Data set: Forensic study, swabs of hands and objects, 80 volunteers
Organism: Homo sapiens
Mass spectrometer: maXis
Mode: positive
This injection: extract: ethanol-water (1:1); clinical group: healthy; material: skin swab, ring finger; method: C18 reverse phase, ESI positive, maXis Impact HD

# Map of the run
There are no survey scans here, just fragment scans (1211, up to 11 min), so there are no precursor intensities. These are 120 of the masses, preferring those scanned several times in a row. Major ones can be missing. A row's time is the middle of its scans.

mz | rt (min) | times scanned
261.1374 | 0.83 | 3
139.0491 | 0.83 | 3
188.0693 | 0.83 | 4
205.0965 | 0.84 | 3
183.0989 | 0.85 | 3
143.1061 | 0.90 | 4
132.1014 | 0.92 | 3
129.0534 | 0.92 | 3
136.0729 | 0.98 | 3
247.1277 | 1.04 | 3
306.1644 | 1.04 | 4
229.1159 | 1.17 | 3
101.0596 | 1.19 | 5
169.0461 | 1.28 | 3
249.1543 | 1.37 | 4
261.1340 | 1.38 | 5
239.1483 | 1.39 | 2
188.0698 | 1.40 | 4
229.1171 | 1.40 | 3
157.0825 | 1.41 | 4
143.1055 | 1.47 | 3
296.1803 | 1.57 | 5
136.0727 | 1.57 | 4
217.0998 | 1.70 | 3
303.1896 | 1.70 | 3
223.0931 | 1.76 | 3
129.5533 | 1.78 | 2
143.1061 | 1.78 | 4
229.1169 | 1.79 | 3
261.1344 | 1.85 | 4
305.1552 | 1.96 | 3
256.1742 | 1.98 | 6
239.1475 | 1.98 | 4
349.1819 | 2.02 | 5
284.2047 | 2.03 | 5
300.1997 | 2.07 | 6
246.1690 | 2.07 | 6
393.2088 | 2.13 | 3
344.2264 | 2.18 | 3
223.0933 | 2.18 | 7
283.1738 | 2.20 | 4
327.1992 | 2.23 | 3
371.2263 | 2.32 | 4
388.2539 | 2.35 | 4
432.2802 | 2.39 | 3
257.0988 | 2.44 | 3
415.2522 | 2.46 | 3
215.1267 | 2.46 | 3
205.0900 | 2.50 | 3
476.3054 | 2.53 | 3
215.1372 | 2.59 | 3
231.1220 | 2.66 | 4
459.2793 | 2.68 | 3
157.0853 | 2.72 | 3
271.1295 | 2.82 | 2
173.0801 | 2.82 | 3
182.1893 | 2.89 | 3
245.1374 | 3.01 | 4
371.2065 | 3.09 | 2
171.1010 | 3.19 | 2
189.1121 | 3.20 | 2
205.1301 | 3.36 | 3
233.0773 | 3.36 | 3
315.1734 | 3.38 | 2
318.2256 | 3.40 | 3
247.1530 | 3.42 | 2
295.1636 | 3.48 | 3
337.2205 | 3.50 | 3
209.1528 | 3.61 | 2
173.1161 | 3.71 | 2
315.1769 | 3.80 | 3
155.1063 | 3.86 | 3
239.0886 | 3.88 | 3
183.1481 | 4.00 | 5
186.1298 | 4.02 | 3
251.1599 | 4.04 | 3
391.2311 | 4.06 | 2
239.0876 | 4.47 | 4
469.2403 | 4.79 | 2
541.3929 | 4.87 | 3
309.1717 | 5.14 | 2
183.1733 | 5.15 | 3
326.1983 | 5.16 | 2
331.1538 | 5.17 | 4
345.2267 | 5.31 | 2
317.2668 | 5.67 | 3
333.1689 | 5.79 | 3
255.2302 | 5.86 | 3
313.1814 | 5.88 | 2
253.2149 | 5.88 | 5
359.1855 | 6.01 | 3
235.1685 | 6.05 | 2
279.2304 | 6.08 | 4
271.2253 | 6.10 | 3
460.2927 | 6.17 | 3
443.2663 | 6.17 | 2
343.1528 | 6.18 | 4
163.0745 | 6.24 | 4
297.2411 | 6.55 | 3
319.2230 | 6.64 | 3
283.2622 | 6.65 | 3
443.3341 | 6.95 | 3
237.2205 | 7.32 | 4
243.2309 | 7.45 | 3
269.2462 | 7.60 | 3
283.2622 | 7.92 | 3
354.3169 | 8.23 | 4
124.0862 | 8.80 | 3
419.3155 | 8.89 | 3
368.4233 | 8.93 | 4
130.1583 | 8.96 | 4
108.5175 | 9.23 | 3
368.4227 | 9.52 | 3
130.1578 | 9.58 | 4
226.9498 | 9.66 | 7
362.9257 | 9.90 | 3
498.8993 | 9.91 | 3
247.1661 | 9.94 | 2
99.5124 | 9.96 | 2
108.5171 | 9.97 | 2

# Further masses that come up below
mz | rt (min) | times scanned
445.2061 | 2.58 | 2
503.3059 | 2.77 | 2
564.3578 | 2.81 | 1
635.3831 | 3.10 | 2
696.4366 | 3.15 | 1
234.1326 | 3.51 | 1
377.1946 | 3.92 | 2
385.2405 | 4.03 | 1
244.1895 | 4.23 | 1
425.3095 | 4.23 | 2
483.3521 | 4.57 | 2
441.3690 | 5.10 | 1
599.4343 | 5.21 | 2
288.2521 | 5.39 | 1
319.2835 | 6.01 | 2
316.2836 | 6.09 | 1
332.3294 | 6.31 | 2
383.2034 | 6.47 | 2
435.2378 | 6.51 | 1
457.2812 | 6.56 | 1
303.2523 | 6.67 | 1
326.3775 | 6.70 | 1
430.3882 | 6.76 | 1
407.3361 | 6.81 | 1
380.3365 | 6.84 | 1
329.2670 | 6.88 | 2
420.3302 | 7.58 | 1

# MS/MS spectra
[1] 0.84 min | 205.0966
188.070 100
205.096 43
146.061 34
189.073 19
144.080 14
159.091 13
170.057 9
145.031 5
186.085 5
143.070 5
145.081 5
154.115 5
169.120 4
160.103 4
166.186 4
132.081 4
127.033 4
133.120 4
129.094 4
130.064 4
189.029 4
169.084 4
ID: [M+H]+ of C11H12N2O2, probably Tryptophan, NC(Cc1c[nH]c2ccccc12)C(=O)O. This scan alone may not settle the call.
Structure candidates for C11H12N2O2 [M+H]+, most likely first:
  0.87 Tryptophan, NC(Cc1c[nH]c2ccccc12)C(=O)O
  0.13 something else
Annotated peaks:
  130.064 C9H8N+ indolylmethyl (quinolinium)
  132.081 C9H10N+ (C2H3NO2 lost)
  144.080 C10H10N+ (CH3NO2 lost)
  146.061 C9H8NO+ (C2H5NO lost)
  159.091 C10H11N2+ tryptophan immonium
  188.070 C11H10NO2+ (NH3 lost)
  205.096 C11H13N2O2+ (precursor)

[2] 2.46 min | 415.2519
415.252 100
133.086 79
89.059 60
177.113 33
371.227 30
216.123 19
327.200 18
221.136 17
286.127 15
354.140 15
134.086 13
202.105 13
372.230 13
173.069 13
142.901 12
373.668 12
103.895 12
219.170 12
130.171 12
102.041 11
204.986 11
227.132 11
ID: [M+H]+ of C18H38O10, probably Nonaethylene glycol, OCCOCCOCCOCCOCCOCCOCCOCCOCCO.

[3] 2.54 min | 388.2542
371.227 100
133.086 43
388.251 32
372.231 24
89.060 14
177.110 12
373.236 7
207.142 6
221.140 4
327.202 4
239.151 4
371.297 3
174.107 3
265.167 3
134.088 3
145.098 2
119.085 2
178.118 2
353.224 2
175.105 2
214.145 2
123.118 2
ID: [M+NH4]+ of C16H34O9, probably Octaethylene glycol, OCCOCCOCCOCCOCCOCCOCCOCCO.
Structure candidates for C16H34O9 [M+NH4]+, most likely first:
  0.86 Octaethylene glycol, OCCOCCOCCOCCOCCOCCOCCOCCO
  0.14 something else
Annotated peaks:
  89.060 C4H9O2+
  133.086 C6H13O3+
  177.110 C8H17O4+
  371.227 C16H35O9+ (NH3 lost)
  388.251 C16H38NO9+ (precursor)

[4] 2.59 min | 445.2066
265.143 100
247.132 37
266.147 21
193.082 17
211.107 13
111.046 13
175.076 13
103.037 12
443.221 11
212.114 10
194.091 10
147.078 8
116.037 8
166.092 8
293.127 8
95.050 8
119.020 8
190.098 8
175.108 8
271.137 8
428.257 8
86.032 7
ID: Tentatively dihydrophaseic acid 4-O-glucoside, CC(C=CC1(O)C2(C)COC1(C)CC(OC1OC(CO)C(O)C(O)C1O)C2)=CC(=O)O or a related isomer (C21H32O10, [M+H]+).
Annotated peaks:
  247.132 C15H19O3+
  265.143 C15H21O4+
  271.137 C10H23O8+

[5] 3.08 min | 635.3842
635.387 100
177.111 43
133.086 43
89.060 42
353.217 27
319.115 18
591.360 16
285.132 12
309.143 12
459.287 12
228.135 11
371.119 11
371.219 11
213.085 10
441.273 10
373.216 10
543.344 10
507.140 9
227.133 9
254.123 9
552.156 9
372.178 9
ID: [M+H]+ of C28H58O15, probably HO-PEG14-OH, OCCOCCOCCOCCOCCOCCOCCOCCOCCOCCOCCOCCOCCOCCO. Class: Organooxygen compounds.
Structure candidates for C28H58O15 [M+H]+, most likely first:
  0.83 HO-PEG14-OH, OCCOCCOCCOCCOCCOCCOCCOCCOCCOCCOCCOCCOCCOCCO
  0.17 something else
Annotated peaks:
  89.060 C4H9O2+
  133.086 C6H13O3+
  177.111 C8H17O4+
  285.132 C14H21O6+
  319.115 C17H19O6+
  353.217 C16H33O8+
  591.360 C26H55O14+ (C2H4O lost)
  635.387 C28H59O15+ (precursor)

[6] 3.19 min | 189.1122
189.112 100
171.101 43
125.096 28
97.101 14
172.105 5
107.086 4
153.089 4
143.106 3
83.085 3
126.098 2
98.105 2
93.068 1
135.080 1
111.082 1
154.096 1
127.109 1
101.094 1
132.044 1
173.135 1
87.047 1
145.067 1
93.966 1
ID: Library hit: Azelaic acid; C9H16O4; [M+H]+; C(=O)(O)CCCCCCCC(=O)O. In shorthand, FA 9:1;O2.
Annotated peaks:
  83.085 C6H11+
  97.101 C7H13+ (C2H4O4 lost)
  107.086 C8H11+
  125.096 C8H13O+ (CH2O2 + H2O lost)
  135.080 C9H11O+ (3 H2O lost)
  143.106 C8H15O2+ (CH2O2 lost)
  171.101 C9H15O3+ (H2O lost)
  189.112 C9H17O4+ (precursor)

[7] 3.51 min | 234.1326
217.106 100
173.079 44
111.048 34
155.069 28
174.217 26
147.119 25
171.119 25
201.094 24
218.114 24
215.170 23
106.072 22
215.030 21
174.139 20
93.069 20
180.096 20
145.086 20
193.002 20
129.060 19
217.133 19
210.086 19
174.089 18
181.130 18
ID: Tentatively Lactone G (AA-DEG), O=C1CCCCC(=O)OCCOCCO1 or a related isomer (C10H16O5, [M+NH4]+). Some main peaks are unassigned, so the spectrum may be mixed.

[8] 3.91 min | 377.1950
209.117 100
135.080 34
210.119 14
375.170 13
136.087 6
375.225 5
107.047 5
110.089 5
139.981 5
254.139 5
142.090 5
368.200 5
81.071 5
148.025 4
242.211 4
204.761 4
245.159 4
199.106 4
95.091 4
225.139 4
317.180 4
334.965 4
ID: [M+H]+ of C21H28O6, probably Bisphenol A bis(2,3-dihydroxypropyl) ether, CC(C)(c1ccc(OCC(O)CO)cc1)c1ccc(OCC(O)CO)cc1.
Structure candidates for C21H28O6 [M+H]+, most likely first:
  0.83 Bisphenol A bis(2,3-dihydroxypropyl) ether, CC(C)(c1ccc(OCC(O)CO)cc1)c1ccc(OCC(O)CO)cc1
  0.04 CC(C)(c1ccc(OCCOCO)cc1)c1ccc(OCCOCO)cc1
  0.13 something else
Annotated peaks:
  81.071 C6H9+
  135.080 C9H11O+
  209.117 C12H17O3+

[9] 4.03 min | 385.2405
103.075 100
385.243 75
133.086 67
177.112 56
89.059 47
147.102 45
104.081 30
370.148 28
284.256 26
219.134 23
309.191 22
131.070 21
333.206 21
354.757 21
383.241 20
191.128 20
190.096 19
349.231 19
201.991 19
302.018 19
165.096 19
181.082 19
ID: [M+H]+ of C17H36O9; best candidate, uncertain: COCCOCCOCCOCCOCCOCCOCCOCCO.

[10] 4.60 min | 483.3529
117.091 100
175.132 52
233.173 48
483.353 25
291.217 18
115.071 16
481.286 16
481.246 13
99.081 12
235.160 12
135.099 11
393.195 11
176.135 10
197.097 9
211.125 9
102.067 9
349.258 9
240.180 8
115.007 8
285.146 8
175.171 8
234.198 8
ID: [M+H]+ of C24H50O9, probably PPG (8), CC(O)COC(C)COC(C)COC(C)COC(C)COC(C)COC(C)COC(C)CO.
Structure candidates for C24H50O9 [M+H]+, most likely first:
  0.85 PPG (8), CC(O)COC(C)COC(C)COC(C)COC(C)COC(C)COC(C)COC(C)CO
  0.04 CC(O)COC(C)COC(C)COC(C)COCC(C)OCC(C)OCC(C)OCC(C)O
  0.11 something else
Annotated peaks:
  117.091 C6H13O2+
  175.132 C9H19O3+
  197.097 C14H13O+
  233.173 C12H25O4+
  291.217 C15H31O5+
  349.258 C18H37O6+
  483.353 C24H51O9+ (precursor)

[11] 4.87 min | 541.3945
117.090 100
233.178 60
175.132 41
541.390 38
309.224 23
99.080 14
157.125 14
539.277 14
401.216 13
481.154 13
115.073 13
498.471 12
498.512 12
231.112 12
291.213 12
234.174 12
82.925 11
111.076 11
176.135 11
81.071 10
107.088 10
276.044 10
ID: [M+H]+ of C27H56O10, probably PPG (9), CC(O)COC(C)COC(C)COC(C)COC(C)COC(C)COC(C)COC(C)COC(C)CO.

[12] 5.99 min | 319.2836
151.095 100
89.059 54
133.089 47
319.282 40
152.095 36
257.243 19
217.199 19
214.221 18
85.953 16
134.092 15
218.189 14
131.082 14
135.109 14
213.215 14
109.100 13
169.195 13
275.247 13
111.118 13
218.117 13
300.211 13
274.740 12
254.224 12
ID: Tentatively Triethylene Glycol Monododecyl Ether, CCCCCCCCCCCCOCCOCCOCCO or a related isomer (C18H38O4, [M+H]+).

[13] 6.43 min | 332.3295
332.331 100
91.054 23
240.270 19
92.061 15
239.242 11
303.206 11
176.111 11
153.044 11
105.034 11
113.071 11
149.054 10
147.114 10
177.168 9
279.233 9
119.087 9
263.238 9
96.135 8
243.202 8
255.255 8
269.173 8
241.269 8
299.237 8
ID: Tentatively Benzyl-dimethyl-tetradecylammonium, CCCCCCCCCCCCCC[N+](C)(C)Cc1ccccc1 or a related isomer (C23H42N, [M]+).

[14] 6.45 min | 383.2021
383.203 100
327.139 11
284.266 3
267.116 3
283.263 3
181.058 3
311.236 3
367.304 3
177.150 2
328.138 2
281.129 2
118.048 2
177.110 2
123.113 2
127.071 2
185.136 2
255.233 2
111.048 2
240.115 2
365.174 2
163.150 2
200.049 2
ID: [M+Na]+ of C18H32O7; best candidate, uncertain: Tributyl citrate, CCCCOC(=O)CC(O)(CC(=O)OCCCC)C(=O)OCCCC.

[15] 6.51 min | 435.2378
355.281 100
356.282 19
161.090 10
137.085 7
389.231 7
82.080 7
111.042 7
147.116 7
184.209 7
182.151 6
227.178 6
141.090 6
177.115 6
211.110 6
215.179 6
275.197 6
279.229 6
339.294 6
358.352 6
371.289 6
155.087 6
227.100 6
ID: Tentatively 2-[2-(2-tridecoxyethoxy)ethoxy]ethyl hydrogen sulfate, CCCCCCCCCCCCCOCCOCCOCCOS(=O)(=O)O or a related isomer (C19H40O7S, [M+Na]+).
Annotated peaks:
  111.042 C4H8NaO2+
  141.090 C8H13O2+
  147.116 C11H15+
  155.087 C7H16NaS+
  215.179 C16H23+
  279.229 C16H32NaO2+
  355.281 C19H40NaO4+ (SO3 lost)
  389.231 C18H38NaO5S+ (CH2O2 lost)

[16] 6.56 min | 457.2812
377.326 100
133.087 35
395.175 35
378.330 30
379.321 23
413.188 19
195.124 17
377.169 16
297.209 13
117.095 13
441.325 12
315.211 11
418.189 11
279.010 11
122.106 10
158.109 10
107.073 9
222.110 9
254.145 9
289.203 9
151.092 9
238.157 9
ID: Tentatively CCCCCCCCCCCCCOCCOCCOCCOCCOS(=O)(=O)O or a related isomer (C21H44O8S, [M+H]+). Some main peaks are unassigned, so the spectrum may be mixed.

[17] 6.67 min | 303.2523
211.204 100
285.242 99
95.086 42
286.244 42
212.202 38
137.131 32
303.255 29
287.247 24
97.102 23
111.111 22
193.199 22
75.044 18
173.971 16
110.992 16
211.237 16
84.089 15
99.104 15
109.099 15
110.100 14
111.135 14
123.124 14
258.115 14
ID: Tentatively the lipid MG 14:0 (C17H34O4, [M+H]+). Some main peaks are unassigned, so the spectrum may be mixed.

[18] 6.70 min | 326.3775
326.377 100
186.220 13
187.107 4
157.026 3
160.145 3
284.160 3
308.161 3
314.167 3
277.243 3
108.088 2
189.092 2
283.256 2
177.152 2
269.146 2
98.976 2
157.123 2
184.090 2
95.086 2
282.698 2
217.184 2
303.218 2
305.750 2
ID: Tentatively Didecyl-dimethylammonium, CCCCCCCCCC[N+](C)(C)CCCCCCCCCC or a related isomer (C22H48N, [M]+).

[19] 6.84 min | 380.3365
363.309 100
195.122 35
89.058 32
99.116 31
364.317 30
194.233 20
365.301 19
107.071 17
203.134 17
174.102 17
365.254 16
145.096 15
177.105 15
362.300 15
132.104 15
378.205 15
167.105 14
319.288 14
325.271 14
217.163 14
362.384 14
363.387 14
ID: Likely 3,6,9,12-Tetraoxatetracosan-1-ol, CCCCCCCCCCCCOCCOCCOCCOCCO or a close isomer (C20H42O5, [M+NH4]+). Some main peaks are unassigned, so the spectrum may be mixed.

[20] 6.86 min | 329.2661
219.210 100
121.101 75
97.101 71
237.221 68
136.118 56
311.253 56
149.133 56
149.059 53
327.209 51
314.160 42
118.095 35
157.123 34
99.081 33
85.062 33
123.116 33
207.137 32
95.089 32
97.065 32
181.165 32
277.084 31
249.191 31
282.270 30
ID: Likely the lipid MG 16:1 (C19H36O4, [M+H]+).

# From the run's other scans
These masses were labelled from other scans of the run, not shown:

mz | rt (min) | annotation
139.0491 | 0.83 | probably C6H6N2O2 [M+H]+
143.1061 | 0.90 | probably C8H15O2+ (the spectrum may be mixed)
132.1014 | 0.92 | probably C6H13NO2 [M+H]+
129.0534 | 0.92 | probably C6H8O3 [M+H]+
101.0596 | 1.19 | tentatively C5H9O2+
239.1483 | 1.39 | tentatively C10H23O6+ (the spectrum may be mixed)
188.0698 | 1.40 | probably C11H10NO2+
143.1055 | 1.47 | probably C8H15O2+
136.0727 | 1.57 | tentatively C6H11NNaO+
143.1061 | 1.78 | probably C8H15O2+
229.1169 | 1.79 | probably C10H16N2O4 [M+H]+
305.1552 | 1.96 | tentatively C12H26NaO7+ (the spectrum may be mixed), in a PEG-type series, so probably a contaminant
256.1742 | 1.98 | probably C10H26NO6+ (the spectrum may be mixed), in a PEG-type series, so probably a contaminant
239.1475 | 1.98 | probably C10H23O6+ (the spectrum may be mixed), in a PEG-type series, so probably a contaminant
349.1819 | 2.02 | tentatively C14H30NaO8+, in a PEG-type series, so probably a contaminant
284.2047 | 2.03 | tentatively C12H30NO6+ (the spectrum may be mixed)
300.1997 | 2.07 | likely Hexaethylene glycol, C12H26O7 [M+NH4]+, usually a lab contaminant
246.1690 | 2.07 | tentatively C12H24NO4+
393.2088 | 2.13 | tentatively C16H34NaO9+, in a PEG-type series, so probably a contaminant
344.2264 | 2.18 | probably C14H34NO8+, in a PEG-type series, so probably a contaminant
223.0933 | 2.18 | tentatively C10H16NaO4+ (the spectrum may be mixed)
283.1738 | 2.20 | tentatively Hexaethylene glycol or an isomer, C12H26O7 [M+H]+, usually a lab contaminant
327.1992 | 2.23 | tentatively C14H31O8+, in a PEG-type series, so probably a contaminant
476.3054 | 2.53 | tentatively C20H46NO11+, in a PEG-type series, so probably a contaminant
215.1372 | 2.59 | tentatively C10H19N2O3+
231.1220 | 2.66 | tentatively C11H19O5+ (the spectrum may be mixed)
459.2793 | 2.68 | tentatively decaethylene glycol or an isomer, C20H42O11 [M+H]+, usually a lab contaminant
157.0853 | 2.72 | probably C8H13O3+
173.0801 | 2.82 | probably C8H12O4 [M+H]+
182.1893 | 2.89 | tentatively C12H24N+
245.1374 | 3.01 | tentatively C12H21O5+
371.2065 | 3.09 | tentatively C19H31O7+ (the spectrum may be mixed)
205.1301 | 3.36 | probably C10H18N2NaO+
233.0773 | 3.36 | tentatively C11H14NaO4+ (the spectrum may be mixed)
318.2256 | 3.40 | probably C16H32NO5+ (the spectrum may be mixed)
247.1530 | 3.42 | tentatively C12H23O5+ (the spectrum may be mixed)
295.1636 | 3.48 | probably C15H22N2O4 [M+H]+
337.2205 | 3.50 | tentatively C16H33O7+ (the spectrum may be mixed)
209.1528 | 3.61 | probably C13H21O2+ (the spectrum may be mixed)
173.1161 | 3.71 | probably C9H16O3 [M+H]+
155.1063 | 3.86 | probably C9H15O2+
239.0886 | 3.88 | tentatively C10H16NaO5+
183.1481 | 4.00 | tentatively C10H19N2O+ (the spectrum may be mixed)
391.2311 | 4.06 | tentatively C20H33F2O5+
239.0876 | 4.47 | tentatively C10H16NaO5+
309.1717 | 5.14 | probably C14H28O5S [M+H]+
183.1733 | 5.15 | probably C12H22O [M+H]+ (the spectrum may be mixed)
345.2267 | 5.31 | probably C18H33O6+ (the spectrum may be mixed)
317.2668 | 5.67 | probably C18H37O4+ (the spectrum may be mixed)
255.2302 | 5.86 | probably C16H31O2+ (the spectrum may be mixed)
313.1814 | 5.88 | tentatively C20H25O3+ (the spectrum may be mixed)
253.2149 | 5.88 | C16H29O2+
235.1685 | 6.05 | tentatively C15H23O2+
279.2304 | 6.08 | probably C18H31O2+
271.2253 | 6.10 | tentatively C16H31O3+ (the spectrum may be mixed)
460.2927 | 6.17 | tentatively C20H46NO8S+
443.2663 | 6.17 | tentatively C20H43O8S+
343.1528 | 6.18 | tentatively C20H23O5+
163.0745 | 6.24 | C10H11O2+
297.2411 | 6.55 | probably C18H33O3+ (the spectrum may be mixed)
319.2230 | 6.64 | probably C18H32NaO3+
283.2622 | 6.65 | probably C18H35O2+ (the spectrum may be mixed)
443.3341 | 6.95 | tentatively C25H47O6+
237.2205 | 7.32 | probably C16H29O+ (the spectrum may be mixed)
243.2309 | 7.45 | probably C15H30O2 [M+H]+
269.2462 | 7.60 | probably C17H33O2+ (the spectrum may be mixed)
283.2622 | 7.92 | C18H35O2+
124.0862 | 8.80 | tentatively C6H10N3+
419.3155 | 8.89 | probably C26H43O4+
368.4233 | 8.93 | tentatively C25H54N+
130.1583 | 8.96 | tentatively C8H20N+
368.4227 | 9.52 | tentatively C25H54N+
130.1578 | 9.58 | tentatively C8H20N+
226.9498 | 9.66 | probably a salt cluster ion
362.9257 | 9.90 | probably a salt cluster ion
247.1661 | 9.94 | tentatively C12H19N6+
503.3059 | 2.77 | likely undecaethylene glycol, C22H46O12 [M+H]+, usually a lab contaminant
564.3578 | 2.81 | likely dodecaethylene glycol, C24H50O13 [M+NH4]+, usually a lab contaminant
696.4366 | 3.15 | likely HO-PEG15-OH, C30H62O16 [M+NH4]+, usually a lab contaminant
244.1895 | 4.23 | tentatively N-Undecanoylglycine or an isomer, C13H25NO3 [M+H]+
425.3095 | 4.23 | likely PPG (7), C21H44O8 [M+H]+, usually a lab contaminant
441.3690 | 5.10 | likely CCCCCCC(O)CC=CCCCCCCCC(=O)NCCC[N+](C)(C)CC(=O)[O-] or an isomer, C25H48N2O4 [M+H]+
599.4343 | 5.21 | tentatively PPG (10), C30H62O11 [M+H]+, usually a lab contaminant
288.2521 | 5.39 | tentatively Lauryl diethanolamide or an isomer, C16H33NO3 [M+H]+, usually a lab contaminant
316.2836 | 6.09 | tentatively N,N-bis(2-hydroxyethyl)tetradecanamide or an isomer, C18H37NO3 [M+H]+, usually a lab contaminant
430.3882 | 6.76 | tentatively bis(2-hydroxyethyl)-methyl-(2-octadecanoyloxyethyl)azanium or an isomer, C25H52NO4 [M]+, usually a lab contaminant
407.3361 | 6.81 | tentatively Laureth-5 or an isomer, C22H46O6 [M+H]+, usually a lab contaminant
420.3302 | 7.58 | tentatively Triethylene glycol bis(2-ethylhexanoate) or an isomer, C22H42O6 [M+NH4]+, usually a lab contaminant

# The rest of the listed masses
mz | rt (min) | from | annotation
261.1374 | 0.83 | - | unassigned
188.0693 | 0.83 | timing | probably [M+H-NH3]+ of the molecule that gives 205.0965 (likely Tryptophan)
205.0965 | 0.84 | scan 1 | likely Tryptophan, C11H12N2O2 [M+H]+
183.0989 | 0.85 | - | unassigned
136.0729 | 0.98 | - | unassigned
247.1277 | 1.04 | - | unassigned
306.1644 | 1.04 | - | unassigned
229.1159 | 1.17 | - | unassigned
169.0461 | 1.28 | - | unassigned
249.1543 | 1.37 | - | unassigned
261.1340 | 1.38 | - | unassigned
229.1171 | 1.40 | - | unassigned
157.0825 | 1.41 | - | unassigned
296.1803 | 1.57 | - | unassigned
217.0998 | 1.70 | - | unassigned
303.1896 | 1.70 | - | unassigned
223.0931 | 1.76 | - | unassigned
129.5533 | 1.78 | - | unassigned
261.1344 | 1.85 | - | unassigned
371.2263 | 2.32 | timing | probably [M+H]+ of the molecule that gives 388.2539 (likely Octaethylene glycol), usually a lab contaminant
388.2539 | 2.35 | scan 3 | likely Octaethylene glycol, C16H34O9 [M+NH4]+, usually a lab contaminant
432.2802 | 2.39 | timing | probably [M+NH4]+ of the molecule that gives 415.2522 (likely Nonaethylene glycol), usually a lab contaminant
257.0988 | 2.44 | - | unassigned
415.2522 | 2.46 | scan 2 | likely Nonaethylene glycol, C18H38O10 [M+H]+, usually a lab contaminant
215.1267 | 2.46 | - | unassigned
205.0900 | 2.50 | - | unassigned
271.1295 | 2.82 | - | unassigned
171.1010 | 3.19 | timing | probably [M+H-H2O]+ of the molecule that gives 189.1121 (putatively Azelaic acid)
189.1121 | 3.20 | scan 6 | putatively Azelaic acid, C9H16O4 [M+H]+
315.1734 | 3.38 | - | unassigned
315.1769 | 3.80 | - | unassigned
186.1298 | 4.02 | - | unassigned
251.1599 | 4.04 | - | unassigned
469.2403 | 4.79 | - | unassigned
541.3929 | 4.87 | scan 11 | likely PPG (9), C27H56O10 [M+H]+, usually a lab contaminant
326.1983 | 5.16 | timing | probably [M+NH4]+ of the molecule that gives 309.1717 (C14H28O5S)
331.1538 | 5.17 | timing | probably [M+Na]+ of the molecule that gives 309.1717 (C14H28O5S)
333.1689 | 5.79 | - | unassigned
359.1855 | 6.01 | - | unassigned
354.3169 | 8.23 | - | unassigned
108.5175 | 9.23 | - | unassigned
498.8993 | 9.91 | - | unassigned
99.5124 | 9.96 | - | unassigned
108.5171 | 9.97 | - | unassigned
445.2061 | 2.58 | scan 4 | tentatively dihydrophaseic acid 4-O-glucoside or an isomer, C21H32O10 [M+H]+
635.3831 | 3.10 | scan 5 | likely HO-PEG14-OH, C28H58O15 [M+H]+, usually a lab contaminant
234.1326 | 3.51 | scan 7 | tentatively Lactone G (AA-DEG) or an isomer, C10H16O5 [M+NH4]+ (the spectrum may be mixed), usually a lab contaminant
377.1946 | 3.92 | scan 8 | likely Bisphenol A bis(2,3-dihydroxypropyl) ether, C21H28O6 [M+H]+, usually a lab contaminant
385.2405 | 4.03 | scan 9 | tentatively COCCOCCOCCOCCOCCOCCOCCOCCO, C17H36O9 [M+H]+, usually a lab contaminant
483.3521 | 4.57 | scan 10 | likely PPG (8), C24H50O9 [M+H]+, usually a lab contaminant
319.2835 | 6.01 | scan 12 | tentatively Triethylene Glycol Monododecyl Ether or an isomer, C18H38O4 [M+H]+, usually a lab contaminant
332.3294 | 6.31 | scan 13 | tentatively Benzyl-dimethyl-tetradecylammonium or an isomer, C23H42N [M]+, usually a lab contaminant
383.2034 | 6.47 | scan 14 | tentatively Tributyl citrate, C18H32O7 [M+Na]+, usually a lab contaminant
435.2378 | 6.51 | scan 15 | tentatively 2-[2-(2-tridecoxyethoxy)ethoxy]ethyl hydrogen sulfate or an isomer, C19H40O7S [M+Na]+, usually a lab contaminant
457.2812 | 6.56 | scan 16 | tentatively CCCCCCCCCCCCCOCCOCCOCCOCCOS(=O)(=O)O or an isomer, C21H44O8S [M+H]+ (the spectrum may be mixed), usually a lab contaminant
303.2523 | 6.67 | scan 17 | tentatively MG 14:0, C17H34O4 [M+H]+ (the spectrum may be mixed)
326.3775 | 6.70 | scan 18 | tentatively Didecyl-dimethylammonium or an isomer, C22H48N [M]+, usually a lab contaminant
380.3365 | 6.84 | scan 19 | likely 3,6,9,12-Tetraoxatetracosan-1-ol or an isomer, C20H42O5 [M+NH4]+ (the spectrum may be mixed), usually a lab contaminant
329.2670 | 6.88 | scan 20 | likely MG 16:1, C19H36O4 [M+H]+

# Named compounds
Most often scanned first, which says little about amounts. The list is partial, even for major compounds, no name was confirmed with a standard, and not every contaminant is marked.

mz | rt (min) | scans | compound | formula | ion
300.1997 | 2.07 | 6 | likely Hexaethylene glycol, usually a lab contaminant | C12H26O7 | [M+NH4]+
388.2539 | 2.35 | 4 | likely Octaethylene glycol, usually a lab contaminant | C16H34O9 | [M+NH4]+
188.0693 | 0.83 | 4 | likely Tryptophan | C11H12N2O2 | probably [M+H-NH3]+
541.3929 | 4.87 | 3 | likely PPG (9), usually a lab contaminant | C27H56O10 | [M+H]+
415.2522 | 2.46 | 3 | likely Nonaethylene glycol, usually a lab contaminant | C18H38O10 | [M+H]+
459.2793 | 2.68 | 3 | tentatively decaethylene glycol or an isomer, usually a lab contaminant | C20H42O11 | [M+H]+
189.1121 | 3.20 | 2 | putatively Azelaic acid | C9H16O4 | [M+H]+
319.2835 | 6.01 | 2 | tentatively Triethylene Glycol Monododecyl Ether or an isomer, usually a lab contaminant | C18H38O4 | [M+H]+
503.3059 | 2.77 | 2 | likely undecaethylene glycol, usually a lab contaminant | C22H46O12 | [M+H]+
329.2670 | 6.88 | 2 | likely MG 16:1 | C19H36O4 | [M+H]+
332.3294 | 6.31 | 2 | tentatively Benzyl-dimethyl-tetradecylammonium or an isomer, usually a lab contaminant | C23H42N | [M]+
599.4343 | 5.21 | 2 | tentatively PPG (10), usually a lab contaminant | C30H62O11 | [M+H]+
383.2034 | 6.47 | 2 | tentatively Tributyl citrate, usually a lab contaminant | C18H32O7 | [M+Na]+
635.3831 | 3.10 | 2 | likely HO-PEG14-OH, usually a lab contaminant | C28H58O15 | [M+H]+
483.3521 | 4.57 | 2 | likely PPG (8), usually a lab contaminant | C24H50O9 | [M+H]+
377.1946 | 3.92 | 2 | likely Bisphenol A bis(2,3-dihydroxypropyl) ether, usually a lab contaminant | C21H28O6 | [M+H]+
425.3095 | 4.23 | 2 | likely PPG (7), usually a lab contaminant | C21H44O8 | [M+H]+
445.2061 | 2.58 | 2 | tentatively dihydrophaseic acid 4-O-glucoside or an isomer | C21H32O10 | [M+H]+
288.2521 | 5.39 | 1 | tentatively Lauryl diethanolamide or an isomer, usually a lab contaminant | C16H33NO3 | [M+H]+
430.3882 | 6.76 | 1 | tentatively bis(2-hydroxyethyl)-methyl-(2-octadecanoyloxyethyl)azanium or an isomer, usually a lab contaminant | C25H52NO4 | [M]+
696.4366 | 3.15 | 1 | likely HO-PEG15-OH, usually a lab contaminant | C30H62O16 | [M+NH4]+
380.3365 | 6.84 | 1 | likely 3,6,9,12-Tetraoxatetracosan-1-ol or an isomer (the spectrum may be mixed), usually a lab contaminant | C20H42O5 | [M+NH4]+
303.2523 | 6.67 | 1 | tentatively MG 14:0 (the spectrum may be mixed) | C17H34O4 | [M+H]+
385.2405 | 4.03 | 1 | tentatively COCCOCCOCCOCCOCCOCCOCCOCCO, usually a lab contaminant | C17H36O9 | [M+H]+
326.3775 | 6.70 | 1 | tentatively Didecyl-dimethylammonium or an isomer, usually a lab contaminant | C22H48N | [M]+
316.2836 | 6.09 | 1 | tentatively N,N-bis(2-hydroxyethyl)tetradecanamide or an isomer, usually a lab contaminant | C18H37NO3 | [M+H]+
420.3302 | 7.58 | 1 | tentatively Triethylene glycol bis(2-ethylhexanoate) or an isomer, usually a lab contaminant | C22H42O6 | [M+NH4]+
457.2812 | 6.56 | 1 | tentatively CCCCCCCCCCCCCOCCOCCOCCOCCOS(=O)(=O)O or an isomer (the spectrum may be mixed), usually a lab contaminant | C21H44O8S | [M+H]+
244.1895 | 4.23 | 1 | tentatively N-Undecanoylglycine or an isomer | C13H25NO3 | [M+H]+
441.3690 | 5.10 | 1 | likely CCCCCCC(O)CC=CCCCCCCCC(=O)NCCC[N+](C)(C)CC(=O)[O-] or an isomer | C25H48N2O4 | [M+H]+
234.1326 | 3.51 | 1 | tentatively Lactone G (AA-DEG) or an isomer (the spectrum may be mixed), usually a lab contaminant | C10H16O5 | [M+NH4]+
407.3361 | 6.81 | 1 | tentatively Laureth-5 or an isomer, usually a lab contaminant | C22H46O6 | [M+H]+
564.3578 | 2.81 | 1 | likely dodecaethylene glycol, usually a lab contaminant | C24H50O13 | [M+NH4]+
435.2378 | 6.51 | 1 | tentatively 2-[2-(2-tridecoxyethoxy)ethoxy]ethyl hydrogen sulfate or an isomer, usually a lab contaminant | C19H40O7S | [M+Na]+